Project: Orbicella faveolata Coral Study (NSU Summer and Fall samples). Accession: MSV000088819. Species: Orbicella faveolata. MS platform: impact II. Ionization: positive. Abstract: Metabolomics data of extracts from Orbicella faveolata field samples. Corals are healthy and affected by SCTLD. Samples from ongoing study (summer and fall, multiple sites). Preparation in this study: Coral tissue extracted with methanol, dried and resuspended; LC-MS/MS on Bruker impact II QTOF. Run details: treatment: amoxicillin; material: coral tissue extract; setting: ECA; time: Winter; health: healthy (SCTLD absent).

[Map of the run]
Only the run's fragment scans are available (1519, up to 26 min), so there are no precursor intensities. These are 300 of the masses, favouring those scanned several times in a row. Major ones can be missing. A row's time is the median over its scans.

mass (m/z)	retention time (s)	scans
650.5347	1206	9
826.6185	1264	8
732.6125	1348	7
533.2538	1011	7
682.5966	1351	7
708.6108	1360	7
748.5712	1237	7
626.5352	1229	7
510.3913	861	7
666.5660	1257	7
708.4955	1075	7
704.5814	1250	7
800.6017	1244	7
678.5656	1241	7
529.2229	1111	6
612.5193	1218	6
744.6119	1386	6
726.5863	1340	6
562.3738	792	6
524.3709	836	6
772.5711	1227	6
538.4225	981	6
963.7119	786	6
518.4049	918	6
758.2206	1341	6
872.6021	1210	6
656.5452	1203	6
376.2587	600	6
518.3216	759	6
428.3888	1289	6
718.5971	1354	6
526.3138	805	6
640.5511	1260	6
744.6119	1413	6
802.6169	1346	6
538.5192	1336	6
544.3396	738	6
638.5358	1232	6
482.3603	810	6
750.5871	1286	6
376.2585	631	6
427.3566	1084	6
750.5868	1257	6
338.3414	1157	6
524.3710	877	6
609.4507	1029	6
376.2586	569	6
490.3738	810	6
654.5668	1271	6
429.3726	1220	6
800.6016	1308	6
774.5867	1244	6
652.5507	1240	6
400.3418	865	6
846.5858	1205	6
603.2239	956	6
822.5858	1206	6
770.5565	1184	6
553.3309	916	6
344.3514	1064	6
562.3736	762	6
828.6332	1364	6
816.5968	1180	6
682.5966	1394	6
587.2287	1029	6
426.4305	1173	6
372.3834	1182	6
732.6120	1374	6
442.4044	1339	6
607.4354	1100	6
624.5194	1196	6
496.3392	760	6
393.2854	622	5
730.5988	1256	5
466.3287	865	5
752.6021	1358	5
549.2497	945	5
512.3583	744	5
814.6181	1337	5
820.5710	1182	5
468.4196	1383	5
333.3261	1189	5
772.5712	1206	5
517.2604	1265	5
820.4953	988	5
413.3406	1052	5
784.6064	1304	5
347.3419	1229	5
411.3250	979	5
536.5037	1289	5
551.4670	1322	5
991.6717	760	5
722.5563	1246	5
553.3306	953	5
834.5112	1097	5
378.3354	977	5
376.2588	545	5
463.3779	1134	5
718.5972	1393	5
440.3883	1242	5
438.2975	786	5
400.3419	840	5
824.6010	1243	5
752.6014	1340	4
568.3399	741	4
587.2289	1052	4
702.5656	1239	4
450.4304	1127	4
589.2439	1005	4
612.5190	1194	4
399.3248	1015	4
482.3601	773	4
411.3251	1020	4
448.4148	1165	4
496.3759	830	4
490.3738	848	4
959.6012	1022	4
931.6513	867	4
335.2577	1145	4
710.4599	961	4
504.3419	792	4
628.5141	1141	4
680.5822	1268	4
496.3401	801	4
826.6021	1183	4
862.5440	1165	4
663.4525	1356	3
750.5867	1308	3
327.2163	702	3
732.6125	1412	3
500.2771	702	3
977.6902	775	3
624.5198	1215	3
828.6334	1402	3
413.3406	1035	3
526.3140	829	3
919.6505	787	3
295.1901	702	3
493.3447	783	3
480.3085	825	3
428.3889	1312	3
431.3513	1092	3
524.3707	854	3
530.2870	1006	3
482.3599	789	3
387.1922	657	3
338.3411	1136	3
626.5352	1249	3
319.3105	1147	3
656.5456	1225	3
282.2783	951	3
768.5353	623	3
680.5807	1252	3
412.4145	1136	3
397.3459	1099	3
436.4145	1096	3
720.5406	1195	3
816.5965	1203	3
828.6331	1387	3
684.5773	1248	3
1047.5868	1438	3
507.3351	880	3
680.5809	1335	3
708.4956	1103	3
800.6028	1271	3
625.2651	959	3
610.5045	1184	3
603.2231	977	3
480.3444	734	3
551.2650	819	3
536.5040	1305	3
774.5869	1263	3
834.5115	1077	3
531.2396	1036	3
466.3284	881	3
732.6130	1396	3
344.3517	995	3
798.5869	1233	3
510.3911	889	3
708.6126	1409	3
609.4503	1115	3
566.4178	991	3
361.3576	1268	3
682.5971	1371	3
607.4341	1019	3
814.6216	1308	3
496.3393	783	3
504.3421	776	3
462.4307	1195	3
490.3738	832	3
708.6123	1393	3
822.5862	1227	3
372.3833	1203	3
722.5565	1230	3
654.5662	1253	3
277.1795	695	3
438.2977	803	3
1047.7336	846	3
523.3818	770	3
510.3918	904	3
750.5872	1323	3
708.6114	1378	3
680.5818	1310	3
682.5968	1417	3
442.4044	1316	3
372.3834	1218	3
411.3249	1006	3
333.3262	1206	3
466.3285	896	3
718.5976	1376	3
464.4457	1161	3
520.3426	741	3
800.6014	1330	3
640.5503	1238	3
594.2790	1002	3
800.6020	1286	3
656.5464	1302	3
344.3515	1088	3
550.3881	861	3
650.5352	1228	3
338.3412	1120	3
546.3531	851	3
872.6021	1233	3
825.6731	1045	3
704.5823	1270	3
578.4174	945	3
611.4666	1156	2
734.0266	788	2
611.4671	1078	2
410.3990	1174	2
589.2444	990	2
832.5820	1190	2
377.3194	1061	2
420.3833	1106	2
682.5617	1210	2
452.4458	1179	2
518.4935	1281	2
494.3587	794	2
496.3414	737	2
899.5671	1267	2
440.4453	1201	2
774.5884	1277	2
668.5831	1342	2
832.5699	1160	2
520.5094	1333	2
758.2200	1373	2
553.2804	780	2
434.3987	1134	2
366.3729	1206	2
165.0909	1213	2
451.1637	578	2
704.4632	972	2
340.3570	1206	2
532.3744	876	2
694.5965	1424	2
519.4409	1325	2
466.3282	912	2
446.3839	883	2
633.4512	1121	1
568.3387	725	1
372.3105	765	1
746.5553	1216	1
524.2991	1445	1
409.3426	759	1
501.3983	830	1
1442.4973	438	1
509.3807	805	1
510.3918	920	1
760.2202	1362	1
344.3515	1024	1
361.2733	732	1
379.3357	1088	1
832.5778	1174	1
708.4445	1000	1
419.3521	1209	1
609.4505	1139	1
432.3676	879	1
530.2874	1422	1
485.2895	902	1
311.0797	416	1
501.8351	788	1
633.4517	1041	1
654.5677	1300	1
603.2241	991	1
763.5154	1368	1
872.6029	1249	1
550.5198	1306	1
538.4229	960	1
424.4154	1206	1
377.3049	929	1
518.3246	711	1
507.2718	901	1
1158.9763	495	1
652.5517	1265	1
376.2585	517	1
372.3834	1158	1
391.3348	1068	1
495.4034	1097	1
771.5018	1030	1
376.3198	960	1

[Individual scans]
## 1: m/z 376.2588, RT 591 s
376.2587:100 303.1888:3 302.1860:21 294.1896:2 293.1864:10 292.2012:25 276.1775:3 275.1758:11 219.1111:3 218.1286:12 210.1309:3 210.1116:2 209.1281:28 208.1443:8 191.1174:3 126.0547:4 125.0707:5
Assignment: [M+H]+ of C21H33N3O3, probably CC(C)(C)C(=O)Nc1cc(NC(=O)C(C)(C)C)cc(NC(=O)C(C)(C)C)c1. Class: Benzene and substituted derivatives.
Possible structures for C21H33N3O3 [M+H]+ (probability): CC(C)(C)C(=O)Nc1cc(NC(=O)C(C)(C)C)cc(NC(=O)C(C)(C)C)c1 71%; other 29%
Fragment ions: 125.0707: C6H9N2O+; 126.0547: C6H8NO2+; 191.1174: C11H15N2O+; 208.1443: C11H18N3O+; 209.1281: C11H17N2O2+; 210.1116: C11H16NO3+; 218.1286: C12H16N3O+; 275.1758: C16H23N2O2+ from *c1cc(NC(=O)C(C)(C)C)cc(NC(=O)C(C)(C)C)c1; 292.2012: C16H26N3O2+ from *Nc1cc(NC(=O)C(C)(C)C)cc(NC(=O)C(C)(C)C)c1; 293.1864: C16H25N2O3+ loss of C5H9N; 302.1860: C17H24N3O2+ loss of C4H10O; 376.2587: precursor

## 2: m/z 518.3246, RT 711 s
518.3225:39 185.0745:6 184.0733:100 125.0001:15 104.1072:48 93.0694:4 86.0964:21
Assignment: Fragments are those of a lysophosphatidylcholine. Mass fits LPC 18:3, C26H48NO7P, as [M+H]+.
Fragment ions: 86.0964: C5H12N+; 104.1072: C5H14NO+; 125.0001: C2H6O4P+; 184.0733: C5H15NO4P+; 518.3225: precursor

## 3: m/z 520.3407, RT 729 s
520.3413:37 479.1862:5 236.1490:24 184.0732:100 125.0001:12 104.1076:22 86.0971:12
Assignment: Level 3: LPC 18:2 | C26H50NO7P | [M+H]+.
Fragment ions: 86.0971: C5H12N+; 104.1076: C5H14NO+; 125.0001: C2H6O4P+; 184.0732: C5H15NO4P+; 520.3413: precursor

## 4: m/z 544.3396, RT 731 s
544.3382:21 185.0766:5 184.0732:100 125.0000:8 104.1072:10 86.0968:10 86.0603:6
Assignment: Lipid: LPC 20:4 (C28H50NO7P, [M+H]+).
Fragment ions: 86.0603: C4H8NO+; 86.0968: C5H12N+; 104.1072: C5H14NO+; 125.0000: C2H6O4P+; 184.0732: C5H15NO4P+; 544.3382: precursor

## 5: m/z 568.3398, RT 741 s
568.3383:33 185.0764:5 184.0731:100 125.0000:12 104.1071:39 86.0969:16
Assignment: Level 3: LPC 22:6 | C30H50NO7P | [M+H]+. Double-bond position and branching are not determined.
Fragment ions: 86.0969: C5H12N+; 104.1071: C5H14NO+; 125.0000: C2H6O4P+; 184.0731: C5H15NO4P+; 568.3383: precursor

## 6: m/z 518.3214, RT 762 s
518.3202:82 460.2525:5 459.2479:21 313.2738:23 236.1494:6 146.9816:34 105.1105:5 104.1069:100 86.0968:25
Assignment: [M+Na]+ of LPC 16:0, C24H50NO7P; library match, given at the level the spectrum supports. (lysophosphatidylcholine).
Fragment ions: 86.0968: C5H12N+; 104.1069: C5H14NO+; 146.9816: C2H5NaO4P+; 313.2738: C19H37O3+; 459.2479: C21H41NaO7P+ loss of C3H9N; 518.3202: precursor

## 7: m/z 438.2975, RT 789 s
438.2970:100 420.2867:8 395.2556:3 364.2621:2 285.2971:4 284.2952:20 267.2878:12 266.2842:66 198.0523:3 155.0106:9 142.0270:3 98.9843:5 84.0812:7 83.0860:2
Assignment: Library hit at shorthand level: LPE O-16:1 | C21H44NO6P | [M+H]+. Compound class: ether lysophosphatidylethanolamine.
Fragment ions: 83.0860: C6H11+; 84.0812: C5H10N+; 98.9843: H4O4P+; 142.0270: C2H9NO4P+; 155.0106: C3H8O5P+; 198.0523: C5H13NO5P+; 266.2842: C18H36N+; 284.2952: C18H38NO+; 364.2621: C18H39NO4P+ loss of C3H6O2; 420.2867: C21H43NO5P+ loss of H2O; 438.2970: precursor

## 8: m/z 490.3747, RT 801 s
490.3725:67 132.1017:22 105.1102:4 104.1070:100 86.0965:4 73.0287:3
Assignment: Likely LDGCC 16:0, CCCCCCCCCCCCCCCC(=O)OCC(O)COC(OCC[N+](C)(C)C)C(=O)[O-] or a close isomer (C26H51NO7, [M+H]+).
Fragment ions: 104.1070: C5H14NO+; 132.1017: C6H14NO2+; 490.3725: precursor

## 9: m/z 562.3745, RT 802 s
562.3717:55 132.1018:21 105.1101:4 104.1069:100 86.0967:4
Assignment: Tentatively LDGCC 22:6, CCC=CCC=CCC=CCC=CCC=CCC=CCCC(=O)OCC(O)COC(OCC[N+](C)(C)C)C(=O)[O-] or a related isomer (C32H51NO7, [M+H]+). Class: Glycerolipids.
Fragment ions: 104.1069: C5H14NO+; 132.1018: C6H14NO2+; 562.3717: precursor

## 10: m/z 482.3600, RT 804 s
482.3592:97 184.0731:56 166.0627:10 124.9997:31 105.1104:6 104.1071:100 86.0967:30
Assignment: C24H52NO6P, seen as [M+H]+: LPC O-16:0.
Fragment ions: 86.0967: C5H12N+; 104.1071: C5H14NO+; 124.9997: C2H6O4P+; 166.0627: C5H13NO3P+; 184.0731: C5H15NO4P+; 482.3592: precursor

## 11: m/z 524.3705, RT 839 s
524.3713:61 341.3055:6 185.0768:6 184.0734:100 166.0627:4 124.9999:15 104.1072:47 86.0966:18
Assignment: lysophosphatidylcholine; LPC 18:0; C26H54NO7P; [M+H]+.
Fragment ions: 86.0966: C5H12N+; 104.1072: C5H14NO+; 124.9999: C2H6O4P+; 166.0627: C5H13NO3P+; 184.0734: C5H15NO4P+; 341.3055: C21H41O3+; 524.3713: precursor

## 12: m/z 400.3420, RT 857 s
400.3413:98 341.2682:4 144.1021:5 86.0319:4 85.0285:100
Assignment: [M+H]+ of CAR 16:0, C23H45NO4 (rule-based lipid annotation).
Fragment ions: 85.0285: C4H5O2+; 144.1021: C7H14NO2+; 400.3413: precursor

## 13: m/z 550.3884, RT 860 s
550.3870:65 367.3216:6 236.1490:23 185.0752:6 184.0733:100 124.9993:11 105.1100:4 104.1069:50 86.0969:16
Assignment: Lipid: LPC 20:1 (C28H56NO7P, [M+H]+).
Fragment ions: 86.0969: C5H12N+; 104.1069: C5H14NO+; 124.9993: C2H6O4P+; 184.0733: C5H15NO4P+; 367.3216: C23H43O3+; 550.3870: precursor

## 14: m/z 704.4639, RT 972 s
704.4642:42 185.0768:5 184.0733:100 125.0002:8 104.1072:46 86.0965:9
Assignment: ether phosphatidylcholine; PC O-32:8; C40H66NO7P; [M+H]+.
Fragment ions: 86.0965: C5H12N+; 104.1072: C5H14NO+; 125.0002: C2H6O4P+; 184.0733: C5H15NO4P+; 704.4642: precursor

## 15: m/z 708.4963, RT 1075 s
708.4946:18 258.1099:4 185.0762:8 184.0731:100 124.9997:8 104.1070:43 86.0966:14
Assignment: Lipid: PC O-32:6 (C40H70NO7P, [M+H]+).
Fragment ions: 86.0966: C5H12N+; 104.1070: C5H14NO+; 124.9997: C2H6O4P+; 184.0731: C5H15NO4P+; 708.4946: precursor

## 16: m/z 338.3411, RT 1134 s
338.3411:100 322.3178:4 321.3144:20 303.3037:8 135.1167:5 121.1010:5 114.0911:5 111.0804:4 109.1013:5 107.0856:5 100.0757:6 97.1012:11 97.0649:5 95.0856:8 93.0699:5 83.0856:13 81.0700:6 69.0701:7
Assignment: [M+H]+ of FA 22:1 amide, C22H43NO; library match, given at the level the spectrum supports. Belongs to fatty acid amide.
Fragment ions: 81.0700: C6H9+; 83.0856: C6H11+; 93.0699: C7H9+; 95.0856: C7H11+; 97.0649: C6H9O+; 97.1012: C7H13+; 100.0757: C5H10NO+; 107.0856: C8H11+; 109.1013: C8H13+; 111.0804: C7H11O+; 114.0911: C6H12NO+; 121.1010: C9H13+; 135.1167: C10H15+; 303.3037: C22H39+ loss of H2O + NH3; 321.3144: C22H41O+ loss of NH3; 338.3411: precursor

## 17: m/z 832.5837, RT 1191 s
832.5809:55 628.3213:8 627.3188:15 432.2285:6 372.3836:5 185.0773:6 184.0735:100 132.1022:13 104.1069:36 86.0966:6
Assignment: [M+H]+ of PC 40:7, C48H82NO8P (rule-based lipid annotation).
Fragment ions: 86.0966: C5H12N+; 104.1069: C5H14NO+; 132.1022: C6H14NO2+; 184.0735: C5H15NO4P+; 372.3836: C23H50NO2+; 432.2285: C24H35NO4P+; 832.5809: precursor

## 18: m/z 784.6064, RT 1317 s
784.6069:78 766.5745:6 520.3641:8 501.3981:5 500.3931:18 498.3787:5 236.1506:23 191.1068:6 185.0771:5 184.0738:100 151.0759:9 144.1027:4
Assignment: DGTS 38:6, C48H81NO7, [M+H]+; DGTS or DGTA betaine lipid by its class-specific fragments.
Fragment ions: 151.0759: C9H11O2+; 191.1068: C12H15O2+; 498.3787: C28H52NO6+; 500.3931: C28H54NO6+; 520.3641: C30H50NO6+; 784.6069: precursor

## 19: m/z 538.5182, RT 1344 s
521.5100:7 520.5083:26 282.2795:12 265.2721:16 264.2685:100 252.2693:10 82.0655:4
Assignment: Fragments are those of a ceramide. Mass fits Cer 18:1;O2/16:0, C34H67NO3, as [M+H]+. Double-bond positions are not determined.
Fragment ions: 252.2693: C17H34N+; 264.2685: C18H34N+; 282.2795: C18H36NO+; 520.5083: C34H66NO2+ loss of H2O

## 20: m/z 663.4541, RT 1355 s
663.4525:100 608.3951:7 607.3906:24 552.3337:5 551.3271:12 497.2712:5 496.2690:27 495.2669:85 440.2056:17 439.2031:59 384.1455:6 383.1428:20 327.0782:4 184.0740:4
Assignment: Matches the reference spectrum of Tris(2,4-di-tert-butylphenyl)phosphate. Formula C42H63O4P, ion [M+H]+, structure CC(C)(C)c1ccc(OP(=O)(Oc2ccc(C(C)(C)C)cc2C(C)(C)C)Oc2ccc(C(C)(C)C)cc2C(C)(C)C)c(C(C)(C)C)c1. Class: Organic acids and derivatives / Organic phosphoric acids and derivatives.
Fragment ions: 327.0782: C18H16O4P+; 439.2031: C26H32O4P+; 495.2669: C30H40O4P+; 551.3271: C34H48O4P+; 607.3906: C38H56O4P+ loss of C4H8; 663.4525: precursor

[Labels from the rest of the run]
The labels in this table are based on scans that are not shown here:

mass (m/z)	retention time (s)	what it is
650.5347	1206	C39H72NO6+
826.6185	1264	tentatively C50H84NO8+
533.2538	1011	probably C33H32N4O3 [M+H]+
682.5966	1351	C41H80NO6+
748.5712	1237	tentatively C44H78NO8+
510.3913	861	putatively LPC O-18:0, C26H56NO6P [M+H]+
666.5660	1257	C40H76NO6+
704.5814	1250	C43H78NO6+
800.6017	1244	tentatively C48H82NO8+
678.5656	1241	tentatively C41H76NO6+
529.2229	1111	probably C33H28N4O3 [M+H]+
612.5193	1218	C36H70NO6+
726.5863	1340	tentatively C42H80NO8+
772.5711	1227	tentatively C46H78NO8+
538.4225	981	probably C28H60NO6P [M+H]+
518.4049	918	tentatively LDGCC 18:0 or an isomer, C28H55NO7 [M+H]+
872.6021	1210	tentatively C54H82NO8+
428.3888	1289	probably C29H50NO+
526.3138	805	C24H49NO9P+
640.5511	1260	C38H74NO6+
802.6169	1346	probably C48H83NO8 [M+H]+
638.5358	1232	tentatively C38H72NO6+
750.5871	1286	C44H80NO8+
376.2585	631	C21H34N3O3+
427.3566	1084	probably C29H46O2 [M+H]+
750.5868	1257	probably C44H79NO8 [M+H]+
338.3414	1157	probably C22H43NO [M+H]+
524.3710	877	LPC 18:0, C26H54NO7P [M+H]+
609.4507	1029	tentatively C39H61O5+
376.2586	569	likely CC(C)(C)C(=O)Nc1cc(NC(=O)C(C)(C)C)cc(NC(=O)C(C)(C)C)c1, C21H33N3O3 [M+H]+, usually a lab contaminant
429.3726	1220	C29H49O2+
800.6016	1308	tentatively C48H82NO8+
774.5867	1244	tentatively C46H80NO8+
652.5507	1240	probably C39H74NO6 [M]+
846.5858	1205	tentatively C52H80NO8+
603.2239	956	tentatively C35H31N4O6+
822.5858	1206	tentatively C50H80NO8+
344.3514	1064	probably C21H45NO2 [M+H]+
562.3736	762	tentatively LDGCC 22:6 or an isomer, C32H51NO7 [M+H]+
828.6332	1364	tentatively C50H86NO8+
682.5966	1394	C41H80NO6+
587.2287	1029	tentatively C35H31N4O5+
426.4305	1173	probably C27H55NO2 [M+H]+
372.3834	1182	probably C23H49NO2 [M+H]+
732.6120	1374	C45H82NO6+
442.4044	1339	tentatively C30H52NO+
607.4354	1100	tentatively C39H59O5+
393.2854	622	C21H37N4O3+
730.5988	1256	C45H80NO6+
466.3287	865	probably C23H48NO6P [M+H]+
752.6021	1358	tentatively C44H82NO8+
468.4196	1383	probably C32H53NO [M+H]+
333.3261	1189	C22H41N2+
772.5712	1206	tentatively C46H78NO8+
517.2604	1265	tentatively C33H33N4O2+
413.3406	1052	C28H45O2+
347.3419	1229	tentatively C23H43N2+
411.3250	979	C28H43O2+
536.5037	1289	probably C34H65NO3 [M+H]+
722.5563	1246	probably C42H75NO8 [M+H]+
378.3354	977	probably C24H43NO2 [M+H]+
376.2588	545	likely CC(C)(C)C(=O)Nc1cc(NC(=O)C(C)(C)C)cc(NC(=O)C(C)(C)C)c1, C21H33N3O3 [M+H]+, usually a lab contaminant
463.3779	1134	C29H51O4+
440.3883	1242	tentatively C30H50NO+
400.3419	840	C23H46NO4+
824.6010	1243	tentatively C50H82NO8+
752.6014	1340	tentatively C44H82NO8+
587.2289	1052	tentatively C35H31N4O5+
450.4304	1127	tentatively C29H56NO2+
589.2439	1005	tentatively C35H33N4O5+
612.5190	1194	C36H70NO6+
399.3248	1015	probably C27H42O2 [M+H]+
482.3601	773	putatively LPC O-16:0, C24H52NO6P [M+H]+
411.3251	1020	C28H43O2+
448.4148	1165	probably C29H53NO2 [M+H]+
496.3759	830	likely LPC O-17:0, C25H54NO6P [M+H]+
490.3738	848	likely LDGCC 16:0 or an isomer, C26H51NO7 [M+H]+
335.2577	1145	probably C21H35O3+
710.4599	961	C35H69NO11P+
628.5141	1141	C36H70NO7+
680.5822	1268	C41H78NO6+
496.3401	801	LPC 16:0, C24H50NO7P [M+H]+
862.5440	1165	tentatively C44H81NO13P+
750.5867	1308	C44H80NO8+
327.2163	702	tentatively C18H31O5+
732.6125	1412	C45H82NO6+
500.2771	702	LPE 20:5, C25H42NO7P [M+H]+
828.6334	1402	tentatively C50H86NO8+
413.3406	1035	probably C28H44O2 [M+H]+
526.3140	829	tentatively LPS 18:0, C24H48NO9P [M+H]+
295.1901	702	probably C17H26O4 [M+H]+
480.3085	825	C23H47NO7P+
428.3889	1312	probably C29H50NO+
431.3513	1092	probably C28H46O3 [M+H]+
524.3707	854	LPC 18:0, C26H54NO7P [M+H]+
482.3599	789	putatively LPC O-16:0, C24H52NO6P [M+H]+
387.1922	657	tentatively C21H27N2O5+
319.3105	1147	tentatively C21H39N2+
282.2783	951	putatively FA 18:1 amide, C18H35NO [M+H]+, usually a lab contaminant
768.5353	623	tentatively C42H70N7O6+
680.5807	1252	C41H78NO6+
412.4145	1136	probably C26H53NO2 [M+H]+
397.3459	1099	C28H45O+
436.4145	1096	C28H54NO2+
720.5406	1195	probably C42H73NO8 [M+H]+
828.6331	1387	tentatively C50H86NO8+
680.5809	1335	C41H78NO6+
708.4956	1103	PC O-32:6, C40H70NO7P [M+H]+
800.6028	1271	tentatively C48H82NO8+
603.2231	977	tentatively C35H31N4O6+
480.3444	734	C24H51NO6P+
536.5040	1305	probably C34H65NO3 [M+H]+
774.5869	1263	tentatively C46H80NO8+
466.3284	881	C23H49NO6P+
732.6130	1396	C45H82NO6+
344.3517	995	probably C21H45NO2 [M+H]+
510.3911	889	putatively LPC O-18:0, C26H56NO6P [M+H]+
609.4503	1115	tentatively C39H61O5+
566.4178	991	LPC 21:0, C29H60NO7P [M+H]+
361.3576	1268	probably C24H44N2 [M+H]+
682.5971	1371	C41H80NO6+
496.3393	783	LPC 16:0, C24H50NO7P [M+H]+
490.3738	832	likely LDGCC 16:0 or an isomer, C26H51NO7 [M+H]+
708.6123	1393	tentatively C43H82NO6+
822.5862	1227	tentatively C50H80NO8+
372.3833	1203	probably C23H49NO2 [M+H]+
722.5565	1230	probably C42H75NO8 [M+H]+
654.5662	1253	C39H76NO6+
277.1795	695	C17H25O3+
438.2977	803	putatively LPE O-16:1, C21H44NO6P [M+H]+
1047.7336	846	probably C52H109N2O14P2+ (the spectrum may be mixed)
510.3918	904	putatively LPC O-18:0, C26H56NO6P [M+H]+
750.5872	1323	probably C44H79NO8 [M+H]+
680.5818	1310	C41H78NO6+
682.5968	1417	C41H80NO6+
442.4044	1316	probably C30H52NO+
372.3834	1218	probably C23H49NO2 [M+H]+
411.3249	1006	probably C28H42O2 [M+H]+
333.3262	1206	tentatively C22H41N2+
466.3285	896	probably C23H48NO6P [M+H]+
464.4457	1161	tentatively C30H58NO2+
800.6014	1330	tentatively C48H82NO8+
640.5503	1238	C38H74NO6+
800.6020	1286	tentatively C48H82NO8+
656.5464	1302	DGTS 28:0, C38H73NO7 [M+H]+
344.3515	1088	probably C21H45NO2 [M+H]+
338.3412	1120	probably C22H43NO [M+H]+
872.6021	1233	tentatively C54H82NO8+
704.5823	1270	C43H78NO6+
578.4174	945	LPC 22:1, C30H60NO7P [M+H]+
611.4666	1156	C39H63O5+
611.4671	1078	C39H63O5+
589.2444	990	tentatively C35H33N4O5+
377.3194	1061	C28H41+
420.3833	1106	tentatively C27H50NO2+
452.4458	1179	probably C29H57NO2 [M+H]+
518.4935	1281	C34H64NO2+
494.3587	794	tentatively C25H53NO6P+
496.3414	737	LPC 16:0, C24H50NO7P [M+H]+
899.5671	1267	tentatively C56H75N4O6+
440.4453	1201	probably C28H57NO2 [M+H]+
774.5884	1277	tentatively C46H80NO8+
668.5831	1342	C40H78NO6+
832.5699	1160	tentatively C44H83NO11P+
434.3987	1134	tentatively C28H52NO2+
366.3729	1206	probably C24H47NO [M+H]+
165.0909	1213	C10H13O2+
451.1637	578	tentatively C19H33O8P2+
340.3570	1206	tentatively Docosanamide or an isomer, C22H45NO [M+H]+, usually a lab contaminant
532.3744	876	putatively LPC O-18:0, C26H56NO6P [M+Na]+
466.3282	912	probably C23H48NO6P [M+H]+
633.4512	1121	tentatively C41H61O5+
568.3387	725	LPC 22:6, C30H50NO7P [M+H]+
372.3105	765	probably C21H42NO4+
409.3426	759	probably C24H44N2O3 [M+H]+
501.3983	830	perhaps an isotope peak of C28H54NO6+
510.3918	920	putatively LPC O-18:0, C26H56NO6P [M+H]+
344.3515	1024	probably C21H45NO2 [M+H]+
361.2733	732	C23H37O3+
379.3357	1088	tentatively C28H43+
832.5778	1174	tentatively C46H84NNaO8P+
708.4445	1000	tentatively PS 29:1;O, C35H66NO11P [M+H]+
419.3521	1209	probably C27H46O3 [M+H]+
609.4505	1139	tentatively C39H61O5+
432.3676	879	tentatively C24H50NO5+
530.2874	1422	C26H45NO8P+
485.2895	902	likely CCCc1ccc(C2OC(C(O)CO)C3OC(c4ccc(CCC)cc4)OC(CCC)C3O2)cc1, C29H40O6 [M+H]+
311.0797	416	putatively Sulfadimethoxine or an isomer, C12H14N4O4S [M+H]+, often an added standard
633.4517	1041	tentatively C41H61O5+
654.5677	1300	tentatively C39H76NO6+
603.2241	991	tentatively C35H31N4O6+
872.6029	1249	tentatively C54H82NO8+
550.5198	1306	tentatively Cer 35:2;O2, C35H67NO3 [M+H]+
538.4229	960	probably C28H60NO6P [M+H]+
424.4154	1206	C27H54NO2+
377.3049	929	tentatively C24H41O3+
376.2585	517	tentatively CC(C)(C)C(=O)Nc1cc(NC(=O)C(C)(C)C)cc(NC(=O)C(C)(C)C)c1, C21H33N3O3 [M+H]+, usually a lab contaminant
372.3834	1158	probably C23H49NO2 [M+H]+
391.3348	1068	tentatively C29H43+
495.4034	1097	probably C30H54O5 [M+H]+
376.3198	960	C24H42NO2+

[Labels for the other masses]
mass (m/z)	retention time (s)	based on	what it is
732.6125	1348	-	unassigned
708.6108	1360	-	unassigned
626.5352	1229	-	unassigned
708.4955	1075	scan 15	PC O-32:6, C40H70NO7P [M+H]+
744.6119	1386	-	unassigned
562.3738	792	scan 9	tentatively LDGCC 22:6 or an isomer, C32H51NO7 [M+H]+
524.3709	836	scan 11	LPC 18:0, C26H54NO7P [M+H]+
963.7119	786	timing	probably [2M+H]+ of the molecule that gives 482.3599 (putatively LPC O-16:0)
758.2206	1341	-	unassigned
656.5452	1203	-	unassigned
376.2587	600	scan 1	likely CC(C)(C)C(=O)Nc1cc(NC(=O)C(C)(C)C)cc(NC(=O)C(C)(C)C)c1, C21H33N3O3 [M+H]+, usually a lab contaminant
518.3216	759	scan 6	putatively LPC 16:0, C24H50NO7P [M+Na]+
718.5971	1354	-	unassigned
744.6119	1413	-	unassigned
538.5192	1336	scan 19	Cer 18:1;O2/16:0, C34H67NO3 [M+H]+
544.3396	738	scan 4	LPC 20:4, C28H50NO7P [M+H]+
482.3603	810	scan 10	putatively LPC O-16:0, C24H52NO6P [M+H]+
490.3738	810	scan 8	likely LDGCC 16:0 or an isomer, C26H51NO7 [M+H]+
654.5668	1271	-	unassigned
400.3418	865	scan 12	CAR 16:0, C23H45NO4 [M+H]+
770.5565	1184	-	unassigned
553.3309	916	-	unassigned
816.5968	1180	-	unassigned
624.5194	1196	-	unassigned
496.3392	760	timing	probably [M+H]+ of the molecule that gives 518.3216 (putatively LPC 16:0)
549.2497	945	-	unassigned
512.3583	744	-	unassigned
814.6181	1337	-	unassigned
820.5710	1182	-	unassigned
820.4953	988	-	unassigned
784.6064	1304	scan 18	DGTS 38:6, C48H81NO7 [M+H]+
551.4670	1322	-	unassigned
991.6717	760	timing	probably [2M+H]+ of the molecule that gives 518.3216 (putatively LPC 16:0)
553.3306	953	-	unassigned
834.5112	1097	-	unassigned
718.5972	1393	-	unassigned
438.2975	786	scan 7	putatively LPE O-16:1, C21H44NO6P [M+H]+
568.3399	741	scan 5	LPC 22:6, C30H50NO7P [M+H]+
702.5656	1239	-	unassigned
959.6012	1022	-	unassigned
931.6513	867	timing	probably [2M+H]+ of the molecule that gives 466.3287 (C23H48NO6P)
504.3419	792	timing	probably [M+Na]+ of the molecule that gives 482.3599 (putatively LPC O-16:0)
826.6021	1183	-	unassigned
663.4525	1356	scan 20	putatively Tris(2,4-di-tert-butylphenyl)phosphate, C42H63O4P [M+H]+, usually a lab contaminant
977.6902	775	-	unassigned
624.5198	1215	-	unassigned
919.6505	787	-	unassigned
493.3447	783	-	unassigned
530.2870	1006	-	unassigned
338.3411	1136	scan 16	putatively FA 22:1 amide, C22H43NO [M+H]+, usually a lab contaminant
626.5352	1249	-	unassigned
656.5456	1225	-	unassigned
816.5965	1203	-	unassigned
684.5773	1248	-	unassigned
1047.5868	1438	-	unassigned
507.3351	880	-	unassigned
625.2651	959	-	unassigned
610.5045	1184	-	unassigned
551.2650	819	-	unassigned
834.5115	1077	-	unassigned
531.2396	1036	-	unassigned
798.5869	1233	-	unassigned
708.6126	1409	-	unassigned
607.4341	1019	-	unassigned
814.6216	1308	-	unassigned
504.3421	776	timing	probably [M+Na]+ of the molecule that gives 482.3601 (putatively LPC O-16:0)
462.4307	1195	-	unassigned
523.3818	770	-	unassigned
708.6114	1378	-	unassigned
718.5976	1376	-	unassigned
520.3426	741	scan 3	LPC 18:2, C26H50NO7P [M+H]+
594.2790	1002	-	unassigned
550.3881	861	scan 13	LPC 20:1, C28H56NO7P [M+H]+
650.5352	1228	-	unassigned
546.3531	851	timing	probably [M+Na]+ of the molecule that gives 524.3707 (LPC 18:0)
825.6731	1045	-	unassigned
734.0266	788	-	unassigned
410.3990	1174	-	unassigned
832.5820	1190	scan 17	PC 40:7, C48H82NO8P [M+H]+
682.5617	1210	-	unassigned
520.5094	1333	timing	probably [M+H-H2O]+ of the molecule that gives 538.5192 (Cer 18:1;O2/16:0)
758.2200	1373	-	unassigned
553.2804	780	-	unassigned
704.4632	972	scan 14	PC O-32:8, C40H66NO7P [M+H]+
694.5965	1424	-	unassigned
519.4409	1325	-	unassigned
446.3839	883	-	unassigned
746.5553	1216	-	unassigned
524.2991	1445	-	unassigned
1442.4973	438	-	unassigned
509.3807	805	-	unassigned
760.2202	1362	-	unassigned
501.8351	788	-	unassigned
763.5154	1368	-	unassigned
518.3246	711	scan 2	LPC 18:3, C26H48NO7P [M+H]+
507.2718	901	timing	probably [M+Na]+ of the molecule that gives 485.2895 (C29H40O6)
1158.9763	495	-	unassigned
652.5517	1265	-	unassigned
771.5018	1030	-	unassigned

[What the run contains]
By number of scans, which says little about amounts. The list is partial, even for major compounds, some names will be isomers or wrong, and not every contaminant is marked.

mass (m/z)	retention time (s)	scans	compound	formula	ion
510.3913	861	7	putatively LPC O-18:0	C26H56NO6P	[M+H]+
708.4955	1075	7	PC O-32:6	C40H70NO7P	[M+H]+
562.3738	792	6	tentatively LDGCC 22:6 or an isomer	C32H51NO7	[M+H]+
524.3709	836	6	LPC 18:0	C26H54NO7P	[M+H]+
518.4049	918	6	tentatively LDGCC 18:0 or an isomer	C28H55NO7	[M+H]+
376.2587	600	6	likely CC(C)(C)C(=O)Nc1cc(NC(=O)C(C)(C)C)cc(NC(=O)C(C)(C)C)c1, usually a lab contaminant	C21H33N3O3	[M+H]+
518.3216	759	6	putatively LPC 16:0	C24H50NO7P	[M+Na]+
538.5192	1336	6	Cer 18:1;O2/16:0	C34H67NO3	[M+H]+
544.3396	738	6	LPC 20:4	C28H50NO7P	[M+H]+
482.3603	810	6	putatively LPC O-16:0	C24H52NO6P	[M+H]+
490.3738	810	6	likely LDGCC 16:0 or an isomer	C26H51NO7	[M+H]+
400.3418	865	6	CAR 16:0	C23H45NO4	[M+H]+
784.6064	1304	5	DGTS 38:6	C48H81NO7	[M+H]+
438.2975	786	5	putatively LPE O-16:1	C21H44NO6P	[M+H]+
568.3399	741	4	LPC 22:6	C30H50NO7P	[M+H]+
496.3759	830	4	likely LPC O-17:0	C25H54NO6P	[M+H]+
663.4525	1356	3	putatively Tris(2,4-di-tert-butylphenyl)phosphate, usually a lab contaminant	C42H63O4P	[M+H]+
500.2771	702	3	LPE 20:5	C25H42NO7P	[M+H]+
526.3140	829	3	tentatively LPS 18:0	C24H48NO9P	[M+H]+
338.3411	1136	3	putatively FA 22:1 amide, usually a lab contaminant	C22H43NO	[M+H]+
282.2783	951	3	putatively FA 18:1 amide, usually a lab contaminant	C18H35NO	[M+H]+
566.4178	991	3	LPC 21:0	C29H60NO7P	[M+H]+
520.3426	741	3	LPC 18:2	C26H50NO7P	[M+H]+
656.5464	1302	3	DGTS 28:0	C38H73NO7	[M+H]+
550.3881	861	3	LPC 20:1	C28H56NO7P	[M+H]+
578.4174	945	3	LPC 22:1	C30H60NO7P	[M+H]+
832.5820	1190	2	PC 40:7	C48H82NO8P	[M+H]+
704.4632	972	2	PC O-32:8	C40H66NO7P	[M+H]+
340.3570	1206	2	tentatively Docosanamide or an isomer, usually a lab contaminant	C22H45NO	[M+H]+
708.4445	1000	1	tentatively PS 29:1;O	C35H66NO11P	[M+H]+
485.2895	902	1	likely CCCc1ccc(C2OC(C(O)CO)C3OC(c4ccc(CCC)cc4)OC(CCC)C3O2)cc1	C29H40O6	[M+H]+
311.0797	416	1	putatively Sulfadimethoxine or an isomer, often an added standard	C12H14N4O4S	[M+H]+
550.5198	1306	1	tentatively Cer 35:2;O2	C35H67NO3	[M+H]+
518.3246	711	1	LPC 18:3	C26H48NO7P	[M+H]+